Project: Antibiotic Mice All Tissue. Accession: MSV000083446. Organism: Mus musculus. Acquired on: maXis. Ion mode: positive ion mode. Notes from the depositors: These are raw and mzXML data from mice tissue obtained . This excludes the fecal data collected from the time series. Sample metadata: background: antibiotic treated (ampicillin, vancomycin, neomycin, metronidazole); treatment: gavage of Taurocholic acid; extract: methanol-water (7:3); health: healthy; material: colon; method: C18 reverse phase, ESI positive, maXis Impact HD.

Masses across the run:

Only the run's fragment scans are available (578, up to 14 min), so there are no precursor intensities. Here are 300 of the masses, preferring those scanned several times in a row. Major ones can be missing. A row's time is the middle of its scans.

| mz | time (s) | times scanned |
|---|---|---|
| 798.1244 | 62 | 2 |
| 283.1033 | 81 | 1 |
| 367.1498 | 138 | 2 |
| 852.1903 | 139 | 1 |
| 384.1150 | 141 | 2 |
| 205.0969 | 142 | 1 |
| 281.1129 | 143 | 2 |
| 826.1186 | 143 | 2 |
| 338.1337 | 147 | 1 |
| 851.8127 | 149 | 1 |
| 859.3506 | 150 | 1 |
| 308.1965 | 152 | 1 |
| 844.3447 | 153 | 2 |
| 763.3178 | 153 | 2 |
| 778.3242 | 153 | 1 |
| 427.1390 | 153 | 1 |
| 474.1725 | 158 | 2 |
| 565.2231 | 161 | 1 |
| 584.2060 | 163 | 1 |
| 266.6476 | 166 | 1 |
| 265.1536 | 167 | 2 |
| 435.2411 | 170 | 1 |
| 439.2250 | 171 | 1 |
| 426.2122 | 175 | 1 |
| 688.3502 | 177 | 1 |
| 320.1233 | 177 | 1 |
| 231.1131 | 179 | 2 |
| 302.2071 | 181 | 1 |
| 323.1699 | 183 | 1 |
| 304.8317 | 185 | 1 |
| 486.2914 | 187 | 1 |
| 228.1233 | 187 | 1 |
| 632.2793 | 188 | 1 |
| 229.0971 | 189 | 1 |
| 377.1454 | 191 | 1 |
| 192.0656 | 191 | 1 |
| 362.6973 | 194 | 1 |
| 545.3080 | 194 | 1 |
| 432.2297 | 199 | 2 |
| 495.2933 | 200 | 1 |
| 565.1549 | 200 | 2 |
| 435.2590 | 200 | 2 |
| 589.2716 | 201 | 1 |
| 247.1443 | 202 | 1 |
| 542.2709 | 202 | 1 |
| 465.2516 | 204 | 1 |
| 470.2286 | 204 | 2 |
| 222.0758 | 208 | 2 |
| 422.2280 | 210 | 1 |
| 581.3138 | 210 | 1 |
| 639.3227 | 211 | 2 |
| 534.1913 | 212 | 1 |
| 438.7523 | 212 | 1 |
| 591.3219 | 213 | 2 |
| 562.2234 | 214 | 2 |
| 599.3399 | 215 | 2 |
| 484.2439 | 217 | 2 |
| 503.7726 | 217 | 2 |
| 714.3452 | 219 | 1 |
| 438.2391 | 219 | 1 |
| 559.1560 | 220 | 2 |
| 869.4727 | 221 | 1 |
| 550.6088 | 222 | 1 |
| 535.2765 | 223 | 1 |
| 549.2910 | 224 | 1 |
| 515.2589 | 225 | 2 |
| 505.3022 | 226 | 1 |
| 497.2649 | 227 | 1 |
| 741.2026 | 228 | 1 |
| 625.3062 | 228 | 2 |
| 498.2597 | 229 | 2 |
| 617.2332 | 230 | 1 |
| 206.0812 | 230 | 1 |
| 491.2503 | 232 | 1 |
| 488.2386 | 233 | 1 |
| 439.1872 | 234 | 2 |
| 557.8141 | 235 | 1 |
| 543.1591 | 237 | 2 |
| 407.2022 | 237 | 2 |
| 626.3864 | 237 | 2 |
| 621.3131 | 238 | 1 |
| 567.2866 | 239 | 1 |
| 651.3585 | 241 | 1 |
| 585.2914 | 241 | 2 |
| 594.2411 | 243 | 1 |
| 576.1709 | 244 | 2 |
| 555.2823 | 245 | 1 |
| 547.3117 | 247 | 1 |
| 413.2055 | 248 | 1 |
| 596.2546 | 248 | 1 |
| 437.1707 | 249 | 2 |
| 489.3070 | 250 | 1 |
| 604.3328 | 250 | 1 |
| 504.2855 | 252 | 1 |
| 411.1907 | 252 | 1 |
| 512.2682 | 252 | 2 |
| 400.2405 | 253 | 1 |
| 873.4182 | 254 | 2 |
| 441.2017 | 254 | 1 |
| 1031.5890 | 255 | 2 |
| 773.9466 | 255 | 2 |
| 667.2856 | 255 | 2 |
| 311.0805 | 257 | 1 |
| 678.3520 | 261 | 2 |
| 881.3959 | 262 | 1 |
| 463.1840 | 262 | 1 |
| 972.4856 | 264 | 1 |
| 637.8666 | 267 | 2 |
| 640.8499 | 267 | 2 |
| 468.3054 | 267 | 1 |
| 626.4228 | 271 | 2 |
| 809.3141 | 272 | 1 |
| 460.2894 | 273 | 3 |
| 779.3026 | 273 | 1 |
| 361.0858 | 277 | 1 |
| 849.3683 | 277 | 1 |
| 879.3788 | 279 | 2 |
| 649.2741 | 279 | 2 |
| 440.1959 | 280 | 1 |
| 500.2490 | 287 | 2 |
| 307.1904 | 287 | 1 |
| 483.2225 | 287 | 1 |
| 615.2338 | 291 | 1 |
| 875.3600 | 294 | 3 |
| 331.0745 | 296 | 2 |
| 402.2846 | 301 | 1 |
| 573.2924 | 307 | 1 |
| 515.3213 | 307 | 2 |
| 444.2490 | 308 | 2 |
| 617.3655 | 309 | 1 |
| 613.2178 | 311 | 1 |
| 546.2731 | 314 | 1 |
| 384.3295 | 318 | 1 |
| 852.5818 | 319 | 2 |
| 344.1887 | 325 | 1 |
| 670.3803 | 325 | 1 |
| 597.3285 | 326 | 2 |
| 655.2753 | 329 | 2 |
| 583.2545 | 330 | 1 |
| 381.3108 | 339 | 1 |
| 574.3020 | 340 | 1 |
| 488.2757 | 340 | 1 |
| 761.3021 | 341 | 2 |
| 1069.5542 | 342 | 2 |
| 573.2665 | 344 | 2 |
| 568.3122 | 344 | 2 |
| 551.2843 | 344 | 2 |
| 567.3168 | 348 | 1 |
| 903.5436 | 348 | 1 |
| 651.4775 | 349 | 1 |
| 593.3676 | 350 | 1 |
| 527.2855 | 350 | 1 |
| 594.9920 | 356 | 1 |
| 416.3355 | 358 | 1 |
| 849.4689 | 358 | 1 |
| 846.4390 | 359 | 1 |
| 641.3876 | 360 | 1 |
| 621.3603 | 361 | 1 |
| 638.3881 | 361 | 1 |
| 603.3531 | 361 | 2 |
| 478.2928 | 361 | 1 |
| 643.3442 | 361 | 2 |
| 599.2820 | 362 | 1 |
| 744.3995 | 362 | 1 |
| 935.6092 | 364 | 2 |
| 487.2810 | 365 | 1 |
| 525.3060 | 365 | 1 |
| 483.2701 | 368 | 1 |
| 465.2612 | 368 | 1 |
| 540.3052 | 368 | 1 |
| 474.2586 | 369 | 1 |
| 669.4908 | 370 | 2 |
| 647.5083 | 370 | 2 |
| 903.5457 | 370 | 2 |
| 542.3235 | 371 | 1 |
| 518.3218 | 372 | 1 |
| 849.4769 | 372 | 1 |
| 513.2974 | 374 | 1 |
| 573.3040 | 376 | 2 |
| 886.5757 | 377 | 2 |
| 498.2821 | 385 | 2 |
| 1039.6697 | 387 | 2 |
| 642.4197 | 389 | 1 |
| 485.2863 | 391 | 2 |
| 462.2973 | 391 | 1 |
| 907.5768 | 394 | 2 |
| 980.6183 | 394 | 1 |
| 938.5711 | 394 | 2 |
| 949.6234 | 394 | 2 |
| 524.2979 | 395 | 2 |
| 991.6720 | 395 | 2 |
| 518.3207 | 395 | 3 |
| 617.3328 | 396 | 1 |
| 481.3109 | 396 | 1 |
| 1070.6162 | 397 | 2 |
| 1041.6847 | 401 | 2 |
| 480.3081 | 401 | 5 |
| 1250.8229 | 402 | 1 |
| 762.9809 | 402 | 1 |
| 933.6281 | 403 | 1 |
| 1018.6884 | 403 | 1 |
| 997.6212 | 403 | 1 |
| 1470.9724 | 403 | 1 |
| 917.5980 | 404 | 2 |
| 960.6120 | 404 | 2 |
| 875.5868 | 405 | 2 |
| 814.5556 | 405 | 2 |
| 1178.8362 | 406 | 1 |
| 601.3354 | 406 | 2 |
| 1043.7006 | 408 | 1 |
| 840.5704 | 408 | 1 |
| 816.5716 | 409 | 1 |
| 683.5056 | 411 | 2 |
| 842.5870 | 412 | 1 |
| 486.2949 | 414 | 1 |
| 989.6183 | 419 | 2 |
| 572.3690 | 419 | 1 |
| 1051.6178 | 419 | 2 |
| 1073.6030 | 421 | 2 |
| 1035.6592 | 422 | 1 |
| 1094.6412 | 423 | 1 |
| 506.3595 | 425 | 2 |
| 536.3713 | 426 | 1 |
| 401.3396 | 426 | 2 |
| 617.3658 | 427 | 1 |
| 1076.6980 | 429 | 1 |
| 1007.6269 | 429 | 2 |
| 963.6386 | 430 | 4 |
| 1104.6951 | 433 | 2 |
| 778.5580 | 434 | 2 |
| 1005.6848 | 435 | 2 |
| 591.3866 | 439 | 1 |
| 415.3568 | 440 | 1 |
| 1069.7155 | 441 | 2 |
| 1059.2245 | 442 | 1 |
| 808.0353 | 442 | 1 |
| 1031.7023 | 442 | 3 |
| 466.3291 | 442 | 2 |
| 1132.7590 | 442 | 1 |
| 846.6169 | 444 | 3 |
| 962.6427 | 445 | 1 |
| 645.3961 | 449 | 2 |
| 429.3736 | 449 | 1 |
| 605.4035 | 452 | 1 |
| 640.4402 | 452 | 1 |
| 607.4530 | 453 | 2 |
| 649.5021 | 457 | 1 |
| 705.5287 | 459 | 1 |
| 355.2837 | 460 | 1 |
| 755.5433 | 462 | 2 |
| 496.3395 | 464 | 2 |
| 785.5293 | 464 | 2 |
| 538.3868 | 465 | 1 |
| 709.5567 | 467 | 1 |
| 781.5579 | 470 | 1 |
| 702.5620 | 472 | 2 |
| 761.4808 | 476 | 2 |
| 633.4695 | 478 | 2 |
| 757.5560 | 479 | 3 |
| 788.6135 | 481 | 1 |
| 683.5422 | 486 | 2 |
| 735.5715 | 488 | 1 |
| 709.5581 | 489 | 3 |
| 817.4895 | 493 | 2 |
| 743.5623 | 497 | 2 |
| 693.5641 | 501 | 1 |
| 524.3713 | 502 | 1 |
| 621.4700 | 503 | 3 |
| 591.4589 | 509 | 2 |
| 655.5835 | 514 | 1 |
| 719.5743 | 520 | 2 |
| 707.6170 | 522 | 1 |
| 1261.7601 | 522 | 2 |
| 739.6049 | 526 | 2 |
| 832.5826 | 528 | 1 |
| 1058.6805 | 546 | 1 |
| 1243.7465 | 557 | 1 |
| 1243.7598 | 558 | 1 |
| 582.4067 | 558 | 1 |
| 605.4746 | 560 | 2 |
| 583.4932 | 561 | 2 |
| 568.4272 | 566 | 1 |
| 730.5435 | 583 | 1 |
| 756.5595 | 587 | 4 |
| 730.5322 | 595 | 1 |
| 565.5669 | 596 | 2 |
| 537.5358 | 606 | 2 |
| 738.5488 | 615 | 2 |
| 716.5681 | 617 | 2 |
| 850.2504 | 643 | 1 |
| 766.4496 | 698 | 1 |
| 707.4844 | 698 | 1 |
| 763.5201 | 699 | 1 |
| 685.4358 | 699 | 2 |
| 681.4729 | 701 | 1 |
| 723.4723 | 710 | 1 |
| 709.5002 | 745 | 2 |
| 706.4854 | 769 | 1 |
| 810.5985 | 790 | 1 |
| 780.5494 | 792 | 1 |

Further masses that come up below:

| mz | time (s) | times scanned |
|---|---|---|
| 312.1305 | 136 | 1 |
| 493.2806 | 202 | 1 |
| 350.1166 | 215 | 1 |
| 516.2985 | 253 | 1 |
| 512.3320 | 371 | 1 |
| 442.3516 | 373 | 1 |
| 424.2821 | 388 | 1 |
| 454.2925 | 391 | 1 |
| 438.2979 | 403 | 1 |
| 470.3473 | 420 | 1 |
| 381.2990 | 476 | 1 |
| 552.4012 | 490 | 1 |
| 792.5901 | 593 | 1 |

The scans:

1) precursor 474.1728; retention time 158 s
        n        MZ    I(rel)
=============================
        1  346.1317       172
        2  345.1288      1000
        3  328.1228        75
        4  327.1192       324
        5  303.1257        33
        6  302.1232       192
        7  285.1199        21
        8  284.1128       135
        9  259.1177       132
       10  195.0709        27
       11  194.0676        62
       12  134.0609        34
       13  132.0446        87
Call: Likely Folinic acid, Nc1nc(=O)c2c([nH]1)NCC(CNc1ccc(C(=O)NC(CCC(=O)O)C(=O)O)cc1)N2C=O (C20H23N7O7, [M+H]+).
Chance of each structure for C20H23N7O7 [M+H]+: Folinic acid, Nc1nc(=O)c2c([nH]1)NCC(CNc1ccc(C(=O)NC(CCC(=O)O)C(=O)O)cc1)N2C=O 0.75; CN1C(=O)c2nc(N)nc(=O)n2CC1CNc1ccc(C(=O)NC(CCC(=O)O)C(=O)O)cc1 0.05; 10-Formyltetrahydrofolate, Nc1nc2c(c(=O)[nH]1)NC(CN(C=O)c1ccc(C(=O)NC(CCC(=O)O)C(=O)O)cc1)CN2 0.03; other 0.17

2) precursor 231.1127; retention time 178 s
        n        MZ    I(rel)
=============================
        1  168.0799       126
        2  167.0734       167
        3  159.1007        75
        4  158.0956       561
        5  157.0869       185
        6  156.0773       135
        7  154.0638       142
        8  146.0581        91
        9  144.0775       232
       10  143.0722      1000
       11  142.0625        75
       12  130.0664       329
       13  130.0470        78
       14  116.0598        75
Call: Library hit: Tetrahydroharman-3-carboxylic acid; C13H14N2O2; [M+H]+; CC1NC(C(=O)O)Cc2c1[nH]c1ccccc21.

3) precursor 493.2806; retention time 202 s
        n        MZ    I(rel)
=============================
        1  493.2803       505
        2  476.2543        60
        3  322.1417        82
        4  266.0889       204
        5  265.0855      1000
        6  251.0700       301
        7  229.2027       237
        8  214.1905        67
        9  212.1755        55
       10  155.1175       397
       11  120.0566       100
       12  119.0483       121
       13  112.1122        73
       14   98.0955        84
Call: [M+H]+ of C28H36N4O4; a weak lead is O=C1C2c3cc(ccc3OC2c2ccc(O)cc2)C2CC(O)=NCCCN1CCCCNCCCN2 or something close to it.
Chance of each structure for C28H36N4O4 [M+H]+: O=C1C2c3cc(ccc3OC2c2ccc(O)cc2)C2CC(O)=NCCCN1CCCCNCCCN2 0.35; O=C1CC2NCCCNCCCCN(CCCN1)C(=O)C=Cc1ccc(O)c(c1)Oc1ccc2cc1 0.12; O=C1CC2NCCCNCCCCN(CCCN1)C(=O)C1c3c(cccc32)OC1c1ccc(O)cc1 0.11; O=C1CC2NCCCCNCCCN(CCCN1)C(=O)C1c3cc2ccc3OC1c1ccc(O)cc1 0.06; other 0.36

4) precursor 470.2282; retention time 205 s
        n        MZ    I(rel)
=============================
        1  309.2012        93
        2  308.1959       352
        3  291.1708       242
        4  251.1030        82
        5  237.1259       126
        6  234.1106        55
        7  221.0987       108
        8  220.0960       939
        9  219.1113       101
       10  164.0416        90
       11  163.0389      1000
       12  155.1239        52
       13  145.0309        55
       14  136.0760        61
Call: C25H31N3O6, [M+H]+: Di-caffeoyl-spermidine or an isomer (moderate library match). O=C(C=Cc1ccc(O)c(O)c1)NCCCCNCCCNC(=O)C=Cc1ccc(O)c(O)c1

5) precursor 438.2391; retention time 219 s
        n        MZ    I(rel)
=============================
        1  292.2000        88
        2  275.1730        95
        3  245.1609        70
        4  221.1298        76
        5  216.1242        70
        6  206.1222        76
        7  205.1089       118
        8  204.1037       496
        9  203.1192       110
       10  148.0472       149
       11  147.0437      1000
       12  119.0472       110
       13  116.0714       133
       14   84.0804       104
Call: Likely Dicoumaroyl Spermidine, O=C(C=Cc1ccc(O)cc1)NCCCCNCCCNC(=O)C=Cc1ccc(O)cc1 (C25H31N3O4, [M+H]+).
Chance of each structure for C25H31N3O4 [M+H]+: Dicoumaroyl Spermidine, O=C(C=Cc1ccc(O)cc1)NCCCCNCCCNC(=O)C=Cc1ccc(O)cc1 0.78; other 0.22

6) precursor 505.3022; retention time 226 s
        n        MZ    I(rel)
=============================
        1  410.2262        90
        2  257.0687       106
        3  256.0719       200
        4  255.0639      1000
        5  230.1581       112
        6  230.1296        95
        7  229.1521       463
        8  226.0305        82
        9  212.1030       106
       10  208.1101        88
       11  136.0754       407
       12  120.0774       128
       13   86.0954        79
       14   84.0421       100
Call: [M+H]+ of C26H40N4O6; a weak lead is CCC(C)C(NC(=O)C1CCCN1C(=O)C(NC(=O)C(N)Cc1ccc(O)cc1)C(C)CC)C(=O)O or something close to it. A better scan would help confirm this.
Chance of each structure for C26H40N4O6 [M+H]+: CCC(C)C(NC(=O)C1CCCN1C(=O)C(NC(=O)C(N)Cc1ccc(O)cc1)C(C)CC)C(=O)O 0.31; CCC(C)C(NC(=O)C1CCCN1C(=O)C(CC(C)C)NC(=O)C(N)Cc1ccc(O)cc1)C(=O)O (in silico) 0.03; other 0.66

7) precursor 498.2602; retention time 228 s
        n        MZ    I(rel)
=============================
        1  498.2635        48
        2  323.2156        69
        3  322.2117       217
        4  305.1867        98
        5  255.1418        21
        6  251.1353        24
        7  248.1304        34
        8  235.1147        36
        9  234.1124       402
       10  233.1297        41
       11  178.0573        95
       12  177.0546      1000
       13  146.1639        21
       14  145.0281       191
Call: [M+H]+, C27H35N3O6, COc1cc(C=CC(=O)NCCCCNCCCNC(=O)C=Cc2ccc(O)c(OC)c2)ccc1O, Di-feruloyl-spermidine [level 2]. (Benzenoids > Phenols)

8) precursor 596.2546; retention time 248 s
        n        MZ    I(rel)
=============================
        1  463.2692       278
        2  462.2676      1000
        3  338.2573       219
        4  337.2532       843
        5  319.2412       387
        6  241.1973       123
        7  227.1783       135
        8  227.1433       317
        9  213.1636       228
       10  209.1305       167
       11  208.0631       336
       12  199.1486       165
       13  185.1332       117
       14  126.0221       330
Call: [M+H]+ of C26H45NO10S2; a weak lead is 3-Sulfocholyltaurine, CC(CCC(=O)NCCS(=O)(=O)O)C1CCC2C3C(O)CC4CC(OS(=O)(=O)O)CCC4(C)C3CC(O)C12C or something close to it. Likely class: Steroids and steroid derivatives.
Chance of each structure for C26H45NO10S2 [M+H]+: 3-Sulfocholyltaurine, CC(CCC(=O)NCCS(=O)(=O)O)C1CCC2C3C(O)CC4CC(OS(=O)(=O)O)CCC4(C)C3CC(O)C12C 0.40; CC(CCC(=O)NCCS(=O)(=O)O)C1CCC2C3C(OS(=O)(=O)O)CC4CC(O)CCC4(C)C3CC(O)C12C 0.13; CC(CCC(=O)NCCS(=O)(=O)O)C1CCC2C3C(OS(=O)(=O)O)C(O)C4CC(O)CCC4(C)C3CCC12C 0.06; other 0.41

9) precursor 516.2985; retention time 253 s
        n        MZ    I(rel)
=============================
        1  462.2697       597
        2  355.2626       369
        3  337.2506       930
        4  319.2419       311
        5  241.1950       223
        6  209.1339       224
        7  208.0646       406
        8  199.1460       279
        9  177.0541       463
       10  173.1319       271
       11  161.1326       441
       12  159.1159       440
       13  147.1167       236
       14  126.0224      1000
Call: Likely taurohyocholic acid, CC(CCC(=O)NCCS(=O)(=O)O)C1CCC2C3C(O)C(O)C4CC(O)CCC4(C)C3CCC12C or a close isomer (C26H45NO7S, [M+H]+). Likely class: Steroids and steroid derivatives.
Chance of each structure for C26H45NO7S [M+H]+: taurohyocholic acid, CC(CCC(=O)NCCS(=O)(=O)O)C1CCC2C3C(O)C(O)C4CC(O)CCC4(C)C3CCC12C 0.35; CC(CCC(=O)NCCS(=O)(=O)O)C1CCC2C3(O)CCC4CC(O)CCC4(C)C3CC(O)C12C 0.15; other 0.50

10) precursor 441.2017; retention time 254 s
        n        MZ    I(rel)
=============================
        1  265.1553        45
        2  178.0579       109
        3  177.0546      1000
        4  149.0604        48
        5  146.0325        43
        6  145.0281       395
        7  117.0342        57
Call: Level 3: C24H28N2O6 | [M+H]+ | Diferuloyl putrescine or isomer | c1cc(O)c(OC)cc1C=CC(=O)NCCCCNC(=O)C=Cc1ccc(O)c(OC)c1. (Benzenoids / Phenols)

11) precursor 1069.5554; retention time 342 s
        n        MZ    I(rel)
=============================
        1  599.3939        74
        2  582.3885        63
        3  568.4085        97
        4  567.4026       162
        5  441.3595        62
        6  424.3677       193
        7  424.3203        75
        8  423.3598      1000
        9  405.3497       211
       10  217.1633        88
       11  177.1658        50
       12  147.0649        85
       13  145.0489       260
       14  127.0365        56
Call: Likely Soyasaponin bg, CC1=C(O)C(=O)CC(OC2CC(C)(C)CC3C4=CCC5C6(C)CCC(OC7OC(C(=O)O)C(O)C(O)C7OC7OC(CO)C(O)C(O)C7OC7OC(C)C(O)C(O)C7O)C(C)(CO)C6CCC5(C)C4(C)CCC23C)O1 or a close isomer (C54H84O21, [M+H]+). Likely class: Prenol lipids.

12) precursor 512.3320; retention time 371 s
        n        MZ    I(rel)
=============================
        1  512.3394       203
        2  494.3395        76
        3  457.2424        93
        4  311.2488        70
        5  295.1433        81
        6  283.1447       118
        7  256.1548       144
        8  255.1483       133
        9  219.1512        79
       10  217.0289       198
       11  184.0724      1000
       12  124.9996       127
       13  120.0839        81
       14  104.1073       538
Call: A weak lead: LPC 16:0;O, C24H50NO8P, [M+H]+. A better scan would help confirm this.

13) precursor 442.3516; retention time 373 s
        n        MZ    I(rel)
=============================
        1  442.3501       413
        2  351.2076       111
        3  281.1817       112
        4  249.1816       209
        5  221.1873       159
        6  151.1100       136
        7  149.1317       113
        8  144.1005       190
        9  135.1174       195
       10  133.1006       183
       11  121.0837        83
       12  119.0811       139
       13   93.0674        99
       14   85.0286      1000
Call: Fragments are those of a acylcarnitine. Mass fits CAR 18:1;O, C25H47NO5, as [M+H]+.

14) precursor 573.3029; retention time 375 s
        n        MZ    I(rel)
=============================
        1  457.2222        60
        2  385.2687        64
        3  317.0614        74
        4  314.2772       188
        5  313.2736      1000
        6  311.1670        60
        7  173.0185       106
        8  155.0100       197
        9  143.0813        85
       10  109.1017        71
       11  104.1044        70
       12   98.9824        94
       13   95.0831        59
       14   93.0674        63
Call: A weak lead: LPI 16:0, C25H49O12P, [M+H]+. A better scan would help confirm this.

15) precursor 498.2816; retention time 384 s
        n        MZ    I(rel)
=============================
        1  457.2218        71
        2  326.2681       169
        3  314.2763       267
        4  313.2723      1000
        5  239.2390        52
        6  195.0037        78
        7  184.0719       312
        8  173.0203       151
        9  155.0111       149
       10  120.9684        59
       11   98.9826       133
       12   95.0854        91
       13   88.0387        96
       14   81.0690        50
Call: Probably LPS 16:0, C22H44NO9P, as [M+H]+.

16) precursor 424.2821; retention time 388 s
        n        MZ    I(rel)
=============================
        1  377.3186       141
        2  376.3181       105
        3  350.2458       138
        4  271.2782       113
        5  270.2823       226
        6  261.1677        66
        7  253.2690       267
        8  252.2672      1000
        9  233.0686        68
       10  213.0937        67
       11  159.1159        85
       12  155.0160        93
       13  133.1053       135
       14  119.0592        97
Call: Probably LPE O-15:1, C20H42NO6P, as [M+H]+. A better scan would help confirm this.

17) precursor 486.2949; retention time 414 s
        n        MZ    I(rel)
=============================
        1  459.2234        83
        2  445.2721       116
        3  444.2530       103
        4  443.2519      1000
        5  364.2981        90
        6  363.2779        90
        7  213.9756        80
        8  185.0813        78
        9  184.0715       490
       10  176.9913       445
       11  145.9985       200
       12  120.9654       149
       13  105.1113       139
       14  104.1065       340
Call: A weak lead: LPE O-18:2, C23H46NO6P, [M+Na]+.

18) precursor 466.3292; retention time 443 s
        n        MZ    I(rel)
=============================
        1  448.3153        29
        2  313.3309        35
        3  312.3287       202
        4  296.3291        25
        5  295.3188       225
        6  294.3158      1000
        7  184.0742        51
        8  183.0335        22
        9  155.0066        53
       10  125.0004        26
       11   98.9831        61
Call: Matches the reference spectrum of LPE O-18:1: C23H48NO6P, ion [M+H]+. (ether lysophosphatidylethanolamine)

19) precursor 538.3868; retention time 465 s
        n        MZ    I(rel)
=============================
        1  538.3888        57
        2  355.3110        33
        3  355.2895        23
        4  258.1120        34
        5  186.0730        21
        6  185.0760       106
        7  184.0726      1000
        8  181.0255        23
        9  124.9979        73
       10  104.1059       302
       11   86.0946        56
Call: Fragments are those of a lysophosphatidylcholine. Mass fits LPC 19:0, C27H56NO7P, as [M+H]+.

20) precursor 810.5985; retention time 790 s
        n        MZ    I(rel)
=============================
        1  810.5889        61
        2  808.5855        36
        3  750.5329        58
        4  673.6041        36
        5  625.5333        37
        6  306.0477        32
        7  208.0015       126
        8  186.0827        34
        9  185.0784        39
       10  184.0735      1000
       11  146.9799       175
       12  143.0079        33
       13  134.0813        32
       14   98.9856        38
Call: [M+H]+ of PC 38:4, C46H84NO8P.

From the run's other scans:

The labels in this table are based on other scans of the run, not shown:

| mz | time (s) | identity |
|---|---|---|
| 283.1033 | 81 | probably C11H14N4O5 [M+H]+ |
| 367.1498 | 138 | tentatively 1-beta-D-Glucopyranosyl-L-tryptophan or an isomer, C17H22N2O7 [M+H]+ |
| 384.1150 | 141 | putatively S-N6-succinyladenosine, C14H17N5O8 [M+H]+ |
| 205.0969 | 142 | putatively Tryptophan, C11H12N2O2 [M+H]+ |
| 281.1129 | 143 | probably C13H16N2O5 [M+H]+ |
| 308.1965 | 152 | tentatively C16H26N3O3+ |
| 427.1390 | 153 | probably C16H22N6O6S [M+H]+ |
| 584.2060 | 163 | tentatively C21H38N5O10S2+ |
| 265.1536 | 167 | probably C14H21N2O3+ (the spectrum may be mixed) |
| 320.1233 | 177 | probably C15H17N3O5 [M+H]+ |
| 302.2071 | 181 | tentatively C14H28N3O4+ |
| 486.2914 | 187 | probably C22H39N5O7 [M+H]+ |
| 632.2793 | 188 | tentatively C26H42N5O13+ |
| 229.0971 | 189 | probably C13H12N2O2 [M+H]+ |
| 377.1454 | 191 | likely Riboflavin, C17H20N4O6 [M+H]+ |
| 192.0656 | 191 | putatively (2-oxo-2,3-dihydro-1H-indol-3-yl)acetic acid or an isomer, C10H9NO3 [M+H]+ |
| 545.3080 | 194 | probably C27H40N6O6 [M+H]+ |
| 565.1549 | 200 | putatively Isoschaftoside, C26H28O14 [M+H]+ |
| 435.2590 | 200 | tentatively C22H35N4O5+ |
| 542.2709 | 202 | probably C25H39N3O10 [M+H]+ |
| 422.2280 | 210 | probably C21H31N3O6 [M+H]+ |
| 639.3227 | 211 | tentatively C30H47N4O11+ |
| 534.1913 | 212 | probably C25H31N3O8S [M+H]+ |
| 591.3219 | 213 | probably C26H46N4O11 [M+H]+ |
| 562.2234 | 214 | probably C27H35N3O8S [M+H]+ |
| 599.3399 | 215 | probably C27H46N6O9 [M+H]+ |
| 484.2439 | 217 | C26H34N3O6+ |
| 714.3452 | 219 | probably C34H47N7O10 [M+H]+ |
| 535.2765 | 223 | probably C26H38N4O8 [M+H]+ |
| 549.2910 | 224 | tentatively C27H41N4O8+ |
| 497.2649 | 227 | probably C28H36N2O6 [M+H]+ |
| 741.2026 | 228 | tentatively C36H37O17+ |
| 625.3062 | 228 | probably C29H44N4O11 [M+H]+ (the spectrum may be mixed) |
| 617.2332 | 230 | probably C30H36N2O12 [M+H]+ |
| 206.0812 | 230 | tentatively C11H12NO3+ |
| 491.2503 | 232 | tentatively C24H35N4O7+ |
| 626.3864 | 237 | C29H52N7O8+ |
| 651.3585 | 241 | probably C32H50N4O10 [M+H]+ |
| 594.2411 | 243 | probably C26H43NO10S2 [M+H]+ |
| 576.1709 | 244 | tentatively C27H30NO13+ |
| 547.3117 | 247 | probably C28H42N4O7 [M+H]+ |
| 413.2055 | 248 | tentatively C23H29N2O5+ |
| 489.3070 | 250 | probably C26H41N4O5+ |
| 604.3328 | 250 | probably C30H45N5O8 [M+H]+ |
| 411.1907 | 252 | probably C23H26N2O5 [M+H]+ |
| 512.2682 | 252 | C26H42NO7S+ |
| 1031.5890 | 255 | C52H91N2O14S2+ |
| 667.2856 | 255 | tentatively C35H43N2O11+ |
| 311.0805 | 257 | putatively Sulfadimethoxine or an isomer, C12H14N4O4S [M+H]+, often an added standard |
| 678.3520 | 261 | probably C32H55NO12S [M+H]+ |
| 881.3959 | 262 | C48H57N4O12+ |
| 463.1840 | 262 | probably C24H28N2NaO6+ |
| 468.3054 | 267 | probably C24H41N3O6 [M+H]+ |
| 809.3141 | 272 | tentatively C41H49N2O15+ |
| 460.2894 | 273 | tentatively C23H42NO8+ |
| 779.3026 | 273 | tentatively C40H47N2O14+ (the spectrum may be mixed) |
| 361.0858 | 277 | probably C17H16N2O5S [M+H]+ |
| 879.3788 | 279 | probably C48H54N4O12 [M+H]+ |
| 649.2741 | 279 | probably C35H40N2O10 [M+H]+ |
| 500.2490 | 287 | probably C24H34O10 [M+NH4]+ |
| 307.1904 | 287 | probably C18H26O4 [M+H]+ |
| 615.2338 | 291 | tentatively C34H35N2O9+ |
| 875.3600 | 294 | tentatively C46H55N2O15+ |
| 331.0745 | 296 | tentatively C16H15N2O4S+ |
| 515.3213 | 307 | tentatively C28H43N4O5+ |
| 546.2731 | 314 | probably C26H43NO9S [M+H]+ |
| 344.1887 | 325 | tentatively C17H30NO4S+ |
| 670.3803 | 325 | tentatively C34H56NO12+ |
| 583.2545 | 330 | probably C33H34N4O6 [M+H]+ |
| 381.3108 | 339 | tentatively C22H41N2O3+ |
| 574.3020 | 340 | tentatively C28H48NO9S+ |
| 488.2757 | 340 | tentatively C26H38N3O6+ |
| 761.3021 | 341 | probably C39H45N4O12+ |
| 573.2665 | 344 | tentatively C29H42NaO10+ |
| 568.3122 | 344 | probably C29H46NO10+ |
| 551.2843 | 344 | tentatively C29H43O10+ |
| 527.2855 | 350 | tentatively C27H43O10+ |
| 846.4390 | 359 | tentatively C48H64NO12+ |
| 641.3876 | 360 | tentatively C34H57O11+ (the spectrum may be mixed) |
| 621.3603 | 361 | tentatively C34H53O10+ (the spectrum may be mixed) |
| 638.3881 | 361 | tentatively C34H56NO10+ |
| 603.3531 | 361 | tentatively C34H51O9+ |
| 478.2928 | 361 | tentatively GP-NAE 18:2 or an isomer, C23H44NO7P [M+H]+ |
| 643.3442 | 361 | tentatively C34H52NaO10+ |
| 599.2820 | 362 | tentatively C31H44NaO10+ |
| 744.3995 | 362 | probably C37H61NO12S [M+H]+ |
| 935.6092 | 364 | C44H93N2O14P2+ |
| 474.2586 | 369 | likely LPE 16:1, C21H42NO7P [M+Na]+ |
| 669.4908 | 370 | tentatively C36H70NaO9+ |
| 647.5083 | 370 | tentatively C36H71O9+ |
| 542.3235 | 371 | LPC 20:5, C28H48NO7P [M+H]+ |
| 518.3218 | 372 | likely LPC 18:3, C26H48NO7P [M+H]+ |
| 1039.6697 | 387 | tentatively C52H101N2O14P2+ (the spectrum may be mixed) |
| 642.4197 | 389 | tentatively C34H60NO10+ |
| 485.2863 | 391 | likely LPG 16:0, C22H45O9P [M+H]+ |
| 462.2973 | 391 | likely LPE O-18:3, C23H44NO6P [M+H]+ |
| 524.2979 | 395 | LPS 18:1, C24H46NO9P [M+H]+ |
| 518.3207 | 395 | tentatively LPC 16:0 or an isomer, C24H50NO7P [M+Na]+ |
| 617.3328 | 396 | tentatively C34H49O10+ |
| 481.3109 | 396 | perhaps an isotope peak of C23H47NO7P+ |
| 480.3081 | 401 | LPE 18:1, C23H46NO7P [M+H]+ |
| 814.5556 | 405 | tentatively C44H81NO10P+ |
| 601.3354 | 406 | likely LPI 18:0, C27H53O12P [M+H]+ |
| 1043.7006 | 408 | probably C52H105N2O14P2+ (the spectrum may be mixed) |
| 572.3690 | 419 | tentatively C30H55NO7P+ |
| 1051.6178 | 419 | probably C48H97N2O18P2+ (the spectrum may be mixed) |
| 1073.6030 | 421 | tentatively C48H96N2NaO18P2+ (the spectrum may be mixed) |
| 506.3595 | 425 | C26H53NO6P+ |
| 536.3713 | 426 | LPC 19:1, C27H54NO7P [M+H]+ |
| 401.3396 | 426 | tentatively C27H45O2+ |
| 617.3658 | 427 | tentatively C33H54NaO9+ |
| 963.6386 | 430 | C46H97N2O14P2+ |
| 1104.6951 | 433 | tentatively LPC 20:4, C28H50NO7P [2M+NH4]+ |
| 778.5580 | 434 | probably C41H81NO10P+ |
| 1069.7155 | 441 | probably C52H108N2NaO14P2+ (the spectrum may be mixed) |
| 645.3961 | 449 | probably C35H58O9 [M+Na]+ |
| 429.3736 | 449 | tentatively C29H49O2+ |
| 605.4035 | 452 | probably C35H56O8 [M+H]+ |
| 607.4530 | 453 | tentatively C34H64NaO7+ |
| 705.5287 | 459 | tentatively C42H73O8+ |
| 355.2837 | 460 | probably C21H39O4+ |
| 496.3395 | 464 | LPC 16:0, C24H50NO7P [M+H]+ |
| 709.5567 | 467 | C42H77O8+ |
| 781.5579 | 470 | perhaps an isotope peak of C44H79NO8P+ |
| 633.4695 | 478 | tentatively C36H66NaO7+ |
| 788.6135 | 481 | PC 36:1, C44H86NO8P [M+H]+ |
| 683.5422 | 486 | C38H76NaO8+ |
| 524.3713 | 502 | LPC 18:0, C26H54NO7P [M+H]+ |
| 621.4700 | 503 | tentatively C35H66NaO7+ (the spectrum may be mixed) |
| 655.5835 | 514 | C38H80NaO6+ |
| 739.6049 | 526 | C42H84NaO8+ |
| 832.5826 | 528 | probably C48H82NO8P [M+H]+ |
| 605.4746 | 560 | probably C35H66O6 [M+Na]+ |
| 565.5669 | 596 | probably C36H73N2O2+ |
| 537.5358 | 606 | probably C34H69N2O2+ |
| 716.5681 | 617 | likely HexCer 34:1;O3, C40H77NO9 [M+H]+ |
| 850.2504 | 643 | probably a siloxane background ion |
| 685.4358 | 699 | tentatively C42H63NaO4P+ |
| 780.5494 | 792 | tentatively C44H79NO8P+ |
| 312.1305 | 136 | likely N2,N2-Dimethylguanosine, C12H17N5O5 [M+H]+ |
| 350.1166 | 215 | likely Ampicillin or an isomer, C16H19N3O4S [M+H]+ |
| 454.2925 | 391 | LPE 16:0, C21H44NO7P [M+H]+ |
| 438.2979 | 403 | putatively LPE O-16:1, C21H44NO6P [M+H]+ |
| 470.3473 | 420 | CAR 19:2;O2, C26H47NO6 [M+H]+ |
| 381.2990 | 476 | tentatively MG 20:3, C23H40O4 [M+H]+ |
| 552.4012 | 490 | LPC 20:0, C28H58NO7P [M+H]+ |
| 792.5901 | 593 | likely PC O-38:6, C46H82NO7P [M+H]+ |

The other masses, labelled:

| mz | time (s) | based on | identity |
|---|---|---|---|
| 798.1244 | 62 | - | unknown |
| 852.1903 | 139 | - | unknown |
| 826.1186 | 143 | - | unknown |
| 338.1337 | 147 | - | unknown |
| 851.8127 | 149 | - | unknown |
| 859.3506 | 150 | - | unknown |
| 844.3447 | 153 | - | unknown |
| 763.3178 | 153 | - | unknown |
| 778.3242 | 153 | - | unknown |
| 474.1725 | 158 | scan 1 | likely Folinic acid, C20H23N7O7 [M+H]+ |
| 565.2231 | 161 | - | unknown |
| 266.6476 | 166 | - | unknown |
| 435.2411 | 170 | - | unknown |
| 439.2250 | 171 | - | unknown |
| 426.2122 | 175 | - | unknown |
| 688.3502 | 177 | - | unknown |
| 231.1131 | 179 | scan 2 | putatively Tetrahydroharman-3-carboxylic acid, C13H14N2O2 [M+H]+ |
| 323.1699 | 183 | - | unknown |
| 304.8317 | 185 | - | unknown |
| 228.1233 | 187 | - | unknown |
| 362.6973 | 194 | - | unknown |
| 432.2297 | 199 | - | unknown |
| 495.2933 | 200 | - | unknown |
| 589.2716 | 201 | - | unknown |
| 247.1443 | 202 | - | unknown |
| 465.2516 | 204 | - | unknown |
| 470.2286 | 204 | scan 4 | tentatively Di-caffeoyl-spermidine or an isomer, C25H31N3O6 [M+H]+ |
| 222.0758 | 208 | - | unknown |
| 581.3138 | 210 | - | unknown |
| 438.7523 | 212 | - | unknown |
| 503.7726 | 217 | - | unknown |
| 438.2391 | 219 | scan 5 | likely Dicoumaroyl Spermidine, C25H31N3O4 [M+H]+ |
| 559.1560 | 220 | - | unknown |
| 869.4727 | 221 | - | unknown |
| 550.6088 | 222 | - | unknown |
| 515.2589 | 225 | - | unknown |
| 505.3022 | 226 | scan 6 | tentatively CCC(C)C(NC(=O)C1CCCN1C(=O)C(NC(=O)C(N)Cc1ccc(O)cc1)C(C)CC)C(=O)O or an isomer, C26H40N4O6 [M+H]+ |
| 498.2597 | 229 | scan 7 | putatively Di-feruloyl-spermidine, C27H35N3O6 [M+H]+ |
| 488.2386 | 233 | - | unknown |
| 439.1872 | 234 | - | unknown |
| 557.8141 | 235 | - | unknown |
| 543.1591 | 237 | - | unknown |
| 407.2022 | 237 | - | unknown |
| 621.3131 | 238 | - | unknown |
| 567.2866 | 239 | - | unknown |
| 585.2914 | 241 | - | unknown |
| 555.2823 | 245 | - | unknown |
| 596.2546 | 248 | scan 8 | tentatively 3-Sulfocholyltaurine or an isomer, C26H45NO10S2 [M+H]+ |
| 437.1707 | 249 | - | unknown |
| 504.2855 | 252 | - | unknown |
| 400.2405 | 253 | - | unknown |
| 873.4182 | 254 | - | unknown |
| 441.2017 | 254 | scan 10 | tentatively Diferuloyl putrescine or an isomer, C24H28N2O6 [M+H]+ |
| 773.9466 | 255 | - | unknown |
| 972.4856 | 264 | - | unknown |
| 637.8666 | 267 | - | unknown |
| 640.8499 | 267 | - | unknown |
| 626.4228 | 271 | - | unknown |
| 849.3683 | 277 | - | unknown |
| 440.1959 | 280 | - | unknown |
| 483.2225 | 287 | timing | probably [M+H]+ of the molecule that gives 500.2490 (C24H34O10) |
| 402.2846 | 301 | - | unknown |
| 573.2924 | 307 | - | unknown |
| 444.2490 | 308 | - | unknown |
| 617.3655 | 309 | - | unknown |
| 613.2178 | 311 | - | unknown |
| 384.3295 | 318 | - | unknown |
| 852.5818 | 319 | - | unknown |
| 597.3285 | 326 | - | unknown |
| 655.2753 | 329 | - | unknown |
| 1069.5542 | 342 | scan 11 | likely Soyasaponin bg or an isomer, C54H84O21 [M+H]+ |
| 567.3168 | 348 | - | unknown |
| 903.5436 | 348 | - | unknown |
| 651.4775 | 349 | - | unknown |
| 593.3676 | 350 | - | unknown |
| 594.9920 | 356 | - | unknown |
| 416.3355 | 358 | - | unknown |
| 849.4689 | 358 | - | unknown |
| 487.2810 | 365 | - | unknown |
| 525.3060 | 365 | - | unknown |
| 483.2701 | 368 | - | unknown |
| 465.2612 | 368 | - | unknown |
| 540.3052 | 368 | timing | probably [M+Na]+ of the molecule that gives 518.3218 (likely LPC 18:3) |
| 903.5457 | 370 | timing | probably [2M+H]+ of the molecule that gives 474.2586 (likely LPE 16:1) |
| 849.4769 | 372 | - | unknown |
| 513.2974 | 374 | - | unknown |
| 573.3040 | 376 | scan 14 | tentatively LPI 16:0, C25H49O12P [M+H]+ |
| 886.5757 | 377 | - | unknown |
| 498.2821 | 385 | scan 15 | likely LPS 16:0, C22H44NO9P [M+H]+ |
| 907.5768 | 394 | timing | probably [2M+H]+ of the molecule that gives 454.2925 (LPE 16:0) |
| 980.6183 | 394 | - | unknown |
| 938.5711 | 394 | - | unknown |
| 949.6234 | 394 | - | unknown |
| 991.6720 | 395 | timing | probably [2M+H]+ of the molecule that gives 518.3207 (tentatively LPC 16:0 or an isomer) |
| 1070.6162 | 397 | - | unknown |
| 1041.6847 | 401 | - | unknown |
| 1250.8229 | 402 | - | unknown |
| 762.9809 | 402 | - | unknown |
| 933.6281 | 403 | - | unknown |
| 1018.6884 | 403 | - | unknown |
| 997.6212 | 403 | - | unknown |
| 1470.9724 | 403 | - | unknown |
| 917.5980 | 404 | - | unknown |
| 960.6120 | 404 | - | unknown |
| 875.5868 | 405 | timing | probably [2M+H]+ of the molecule that gives 438.2979 (putatively LPE O-16:1) |
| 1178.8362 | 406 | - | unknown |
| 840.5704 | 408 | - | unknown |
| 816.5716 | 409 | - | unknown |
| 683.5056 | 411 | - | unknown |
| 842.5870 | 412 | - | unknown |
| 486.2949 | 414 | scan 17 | tentatively LPE O-18:2, C23H46NO6P [M+Na]+ |
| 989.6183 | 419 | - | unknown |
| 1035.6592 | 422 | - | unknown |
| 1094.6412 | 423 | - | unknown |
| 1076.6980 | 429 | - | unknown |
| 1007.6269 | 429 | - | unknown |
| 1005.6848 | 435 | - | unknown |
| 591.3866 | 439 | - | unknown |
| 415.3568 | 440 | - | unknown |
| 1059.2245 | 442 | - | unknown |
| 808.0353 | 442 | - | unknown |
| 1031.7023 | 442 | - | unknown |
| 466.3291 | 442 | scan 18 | putatively LPE O-18:1, C23H48NO6P [M+H]+ |
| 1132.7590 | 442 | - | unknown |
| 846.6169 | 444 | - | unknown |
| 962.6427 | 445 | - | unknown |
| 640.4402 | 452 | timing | probably [M+NH4]+ of the molecule that gives 645.3961 (C35H58O9) |
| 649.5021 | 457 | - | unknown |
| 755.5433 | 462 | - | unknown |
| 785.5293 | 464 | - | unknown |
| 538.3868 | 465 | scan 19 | LPC 19:0, C27H56NO7P [M+H]+ |
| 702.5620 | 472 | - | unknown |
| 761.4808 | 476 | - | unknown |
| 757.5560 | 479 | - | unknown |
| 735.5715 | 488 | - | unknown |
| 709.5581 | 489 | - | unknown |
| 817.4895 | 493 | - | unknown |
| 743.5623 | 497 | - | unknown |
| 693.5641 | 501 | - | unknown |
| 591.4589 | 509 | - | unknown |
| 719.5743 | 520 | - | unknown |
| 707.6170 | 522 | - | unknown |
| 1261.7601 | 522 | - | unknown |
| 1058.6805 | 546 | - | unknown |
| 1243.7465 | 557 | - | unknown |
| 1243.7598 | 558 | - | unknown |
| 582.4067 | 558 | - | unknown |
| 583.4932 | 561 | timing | probably [M+H]+ of the molecule that gives 605.4746 (C35H66O6) |
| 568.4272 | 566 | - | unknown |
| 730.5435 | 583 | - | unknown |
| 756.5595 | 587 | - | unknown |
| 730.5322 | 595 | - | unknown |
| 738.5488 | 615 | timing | probably [M+Na]+ of the molecule that gives 716.5681 (likely HexCer 34:1;O3) |
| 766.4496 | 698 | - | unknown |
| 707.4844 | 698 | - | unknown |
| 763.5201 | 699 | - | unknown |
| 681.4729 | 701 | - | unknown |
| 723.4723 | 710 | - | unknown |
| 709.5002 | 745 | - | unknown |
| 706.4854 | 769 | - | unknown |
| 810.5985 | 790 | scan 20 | PC 38:4, C46H84NO8P [M+H]+ |
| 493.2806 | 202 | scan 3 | tentatively O=C1C2c3cc(ccc3OC2c2ccc(O)cc2)C2CC(O)=NCCCN1CCCCNCCCN2 or an isomer, C28H36N4O4 [M+H]+ |
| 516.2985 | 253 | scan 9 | likely taurohyocholic acid or an isomer, C26H45NO7S [M+H]+ |
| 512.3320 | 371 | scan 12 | tentatively LPC 16:0;O, C24H50NO8P [M+H]+ |
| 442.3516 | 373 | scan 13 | CAR 18:1;O, C25H47NO5 [M+H]+ |
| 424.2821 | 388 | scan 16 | likely LPE O-15:1, C20H42NO6P [M+H]+ |

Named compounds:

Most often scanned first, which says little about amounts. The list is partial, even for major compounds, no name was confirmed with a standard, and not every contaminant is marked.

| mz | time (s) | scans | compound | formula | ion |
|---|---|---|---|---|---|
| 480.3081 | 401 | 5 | LPE 18:1 | C23H46NO7P | [M+H]+ |
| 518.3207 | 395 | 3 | tentatively LPC 16:0 or an isomer | C24H50NO7P | [M+Na]+ |
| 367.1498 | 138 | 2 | tentatively 1-beta-D-Glucopyranosyl-L-tryptophan or an isomer | C17H22N2O7 | [M+H]+ |
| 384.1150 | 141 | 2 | putatively S-N6-succinyladenosine | C14H17N5O8 | [M+H]+ |
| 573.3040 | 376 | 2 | tentatively LPI 16:0 | C25H49O12P | [M+H]+ |
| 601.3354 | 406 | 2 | likely LPI 18:0 | C27H53O12P | [M+H]+ |
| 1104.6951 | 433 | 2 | tentatively LPC 20:4 | C28H50NO7P | [2M+NH4]+ |
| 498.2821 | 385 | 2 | likely LPS 16:0 | C22H44NO9P | [M+H]+ |
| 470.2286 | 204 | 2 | tentatively Di-caffeoyl-spermidine or an isomer | C25H31N3O6 | [M+H]+ |
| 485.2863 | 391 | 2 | likely LPG 16:0 | C22H45O9P | [M+H]+ |
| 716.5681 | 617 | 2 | likely HexCer 34:1;O3 | C40H77NO9 | [M+H]+ |
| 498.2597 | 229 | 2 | putatively Di-feruloyl-spermidine | C27H35N3O6 | [M+H]+ |
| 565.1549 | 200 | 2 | putatively Isoschaftoside | C26H28O14 | [M+H]+ |
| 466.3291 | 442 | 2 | putatively LPE O-18:1 | C23H48NO6P | [M+H]+ |
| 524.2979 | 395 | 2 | LPS 18:1 | C24H46NO9P | [M+H]+ |
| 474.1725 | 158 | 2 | likely Folinic acid | C20H23N7O7 | [M+H]+ |
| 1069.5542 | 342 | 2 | likely Soyasaponin bg or an isomer | C54H84O21 | [M+H]+ |
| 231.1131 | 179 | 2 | putatively Tetrahydroharman-3-carboxylic acid | C13H14N2O2 | [M+H]+ |
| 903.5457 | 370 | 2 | likely LPE 16:1 | C21H42NO7P | probably [2M+H]+ |
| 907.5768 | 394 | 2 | LPE 16:0 | C21H44NO7P | probably [2M+H]+ |
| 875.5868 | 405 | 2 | putatively LPE O-16:1 | C21H44NO6P | probably [2M+H]+ |
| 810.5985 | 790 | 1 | PC 38:4 | C46H84NO8P | [M+H]+ |
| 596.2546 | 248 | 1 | tentatively 3-Sulfocholyltaurine or an isomer | C26H45NO10S2 | [M+H]+ |
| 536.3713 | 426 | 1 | LPC 19:1 | C27H54NO7P | [M+H]+ |
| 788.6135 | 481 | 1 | PC 36:1 | C44H86NO8P | [M+H]+ |
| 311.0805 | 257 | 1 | putatively Sulfadimethoxine or an isomer, often an added standard | C12H14N4O4S | [M+H]+ |
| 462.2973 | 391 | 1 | likely LPE O-18:3 | C23H44NO6P | [M+H]+ |
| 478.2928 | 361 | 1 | tentatively GP-NAE 18:2 or an isomer | C23H44NO7P | [M+H]+ |
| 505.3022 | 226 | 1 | tentatively CCC(C)C(NC(=O)C1CCCN1C(=O)C(NC(=O)C(N)Cc1ccc(O)cc1)C(C)CC)C(=O)O or an isomer | C26H40N4O6 | [M+H]+ |
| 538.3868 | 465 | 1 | LPC 19:0 | C27H56NO7P | [M+H]+ |
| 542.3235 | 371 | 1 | LPC 20:5 | C28H48NO7P | [M+H]+ |
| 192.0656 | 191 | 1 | putatively (2-oxo-2,3-dihydro-1H-indol-3-yl)acetic acid or an isomer | C10H9NO3 | [M+H]+ |
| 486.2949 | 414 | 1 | tentatively LPE O-18:2 | C23H46NO6P | [M+Na]+ |
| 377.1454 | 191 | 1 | likely Riboflavin | C17H20N4O6 | [M+H]+ |
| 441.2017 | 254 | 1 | tentatively Diferuloyl putrescine or an isomer | C24H28N2O6 | [M+H]+ |
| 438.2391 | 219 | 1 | likely Dicoumaroyl Spermidine | C25H31N3O4 | [M+H]+ |
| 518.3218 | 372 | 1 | likely LPC 18:3 | C26H48NO7P | [M+H]+ |
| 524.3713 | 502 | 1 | LPC 18:0 | C26H54NO7P | [M+H]+ |
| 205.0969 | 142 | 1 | putatively Tryptophan | C11H12N2O2 | [M+H]+ |
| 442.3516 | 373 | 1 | CAR 18:1;O | C25H47NO5 | [M+H]+ |
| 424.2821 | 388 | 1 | likely LPE O-15:1 | C20H42NO6P | [M+H]+ |
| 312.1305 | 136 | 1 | likely N2,N2-Dimethylguanosine | C12H17N5O5 | [M+H]+ |
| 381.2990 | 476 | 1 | tentatively MG 20:3 | C23H40O4 | [M+H]+ |
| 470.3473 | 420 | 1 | CAR 19:2;O2 | C26H47NO6 | [M+H]+ |
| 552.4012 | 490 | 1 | LPC 20:0 | C28H58NO7P | [M+H]+ |
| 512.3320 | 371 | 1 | tentatively LPC 16:0;O | C24H50NO8P | [M+H]+ |
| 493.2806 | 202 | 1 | tentatively O=C1C2c3cc(ccc3OC2c2ccc(O)cc2)C2CC(O)=NCCCN1CCCCNCCCN2 or an isomer | C28H36N4O4 | [M+H]+ |
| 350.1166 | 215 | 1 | likely Ampicillin or an isomer | C16H19N3O4S | [M+H]+ |
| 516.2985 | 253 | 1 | likely taurohyocholic acid or an isomer | C26H45NO7S | [M+H]+ |
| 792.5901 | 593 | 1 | likely PC O-38:6 | C46H82NO7P | [M+H]+ |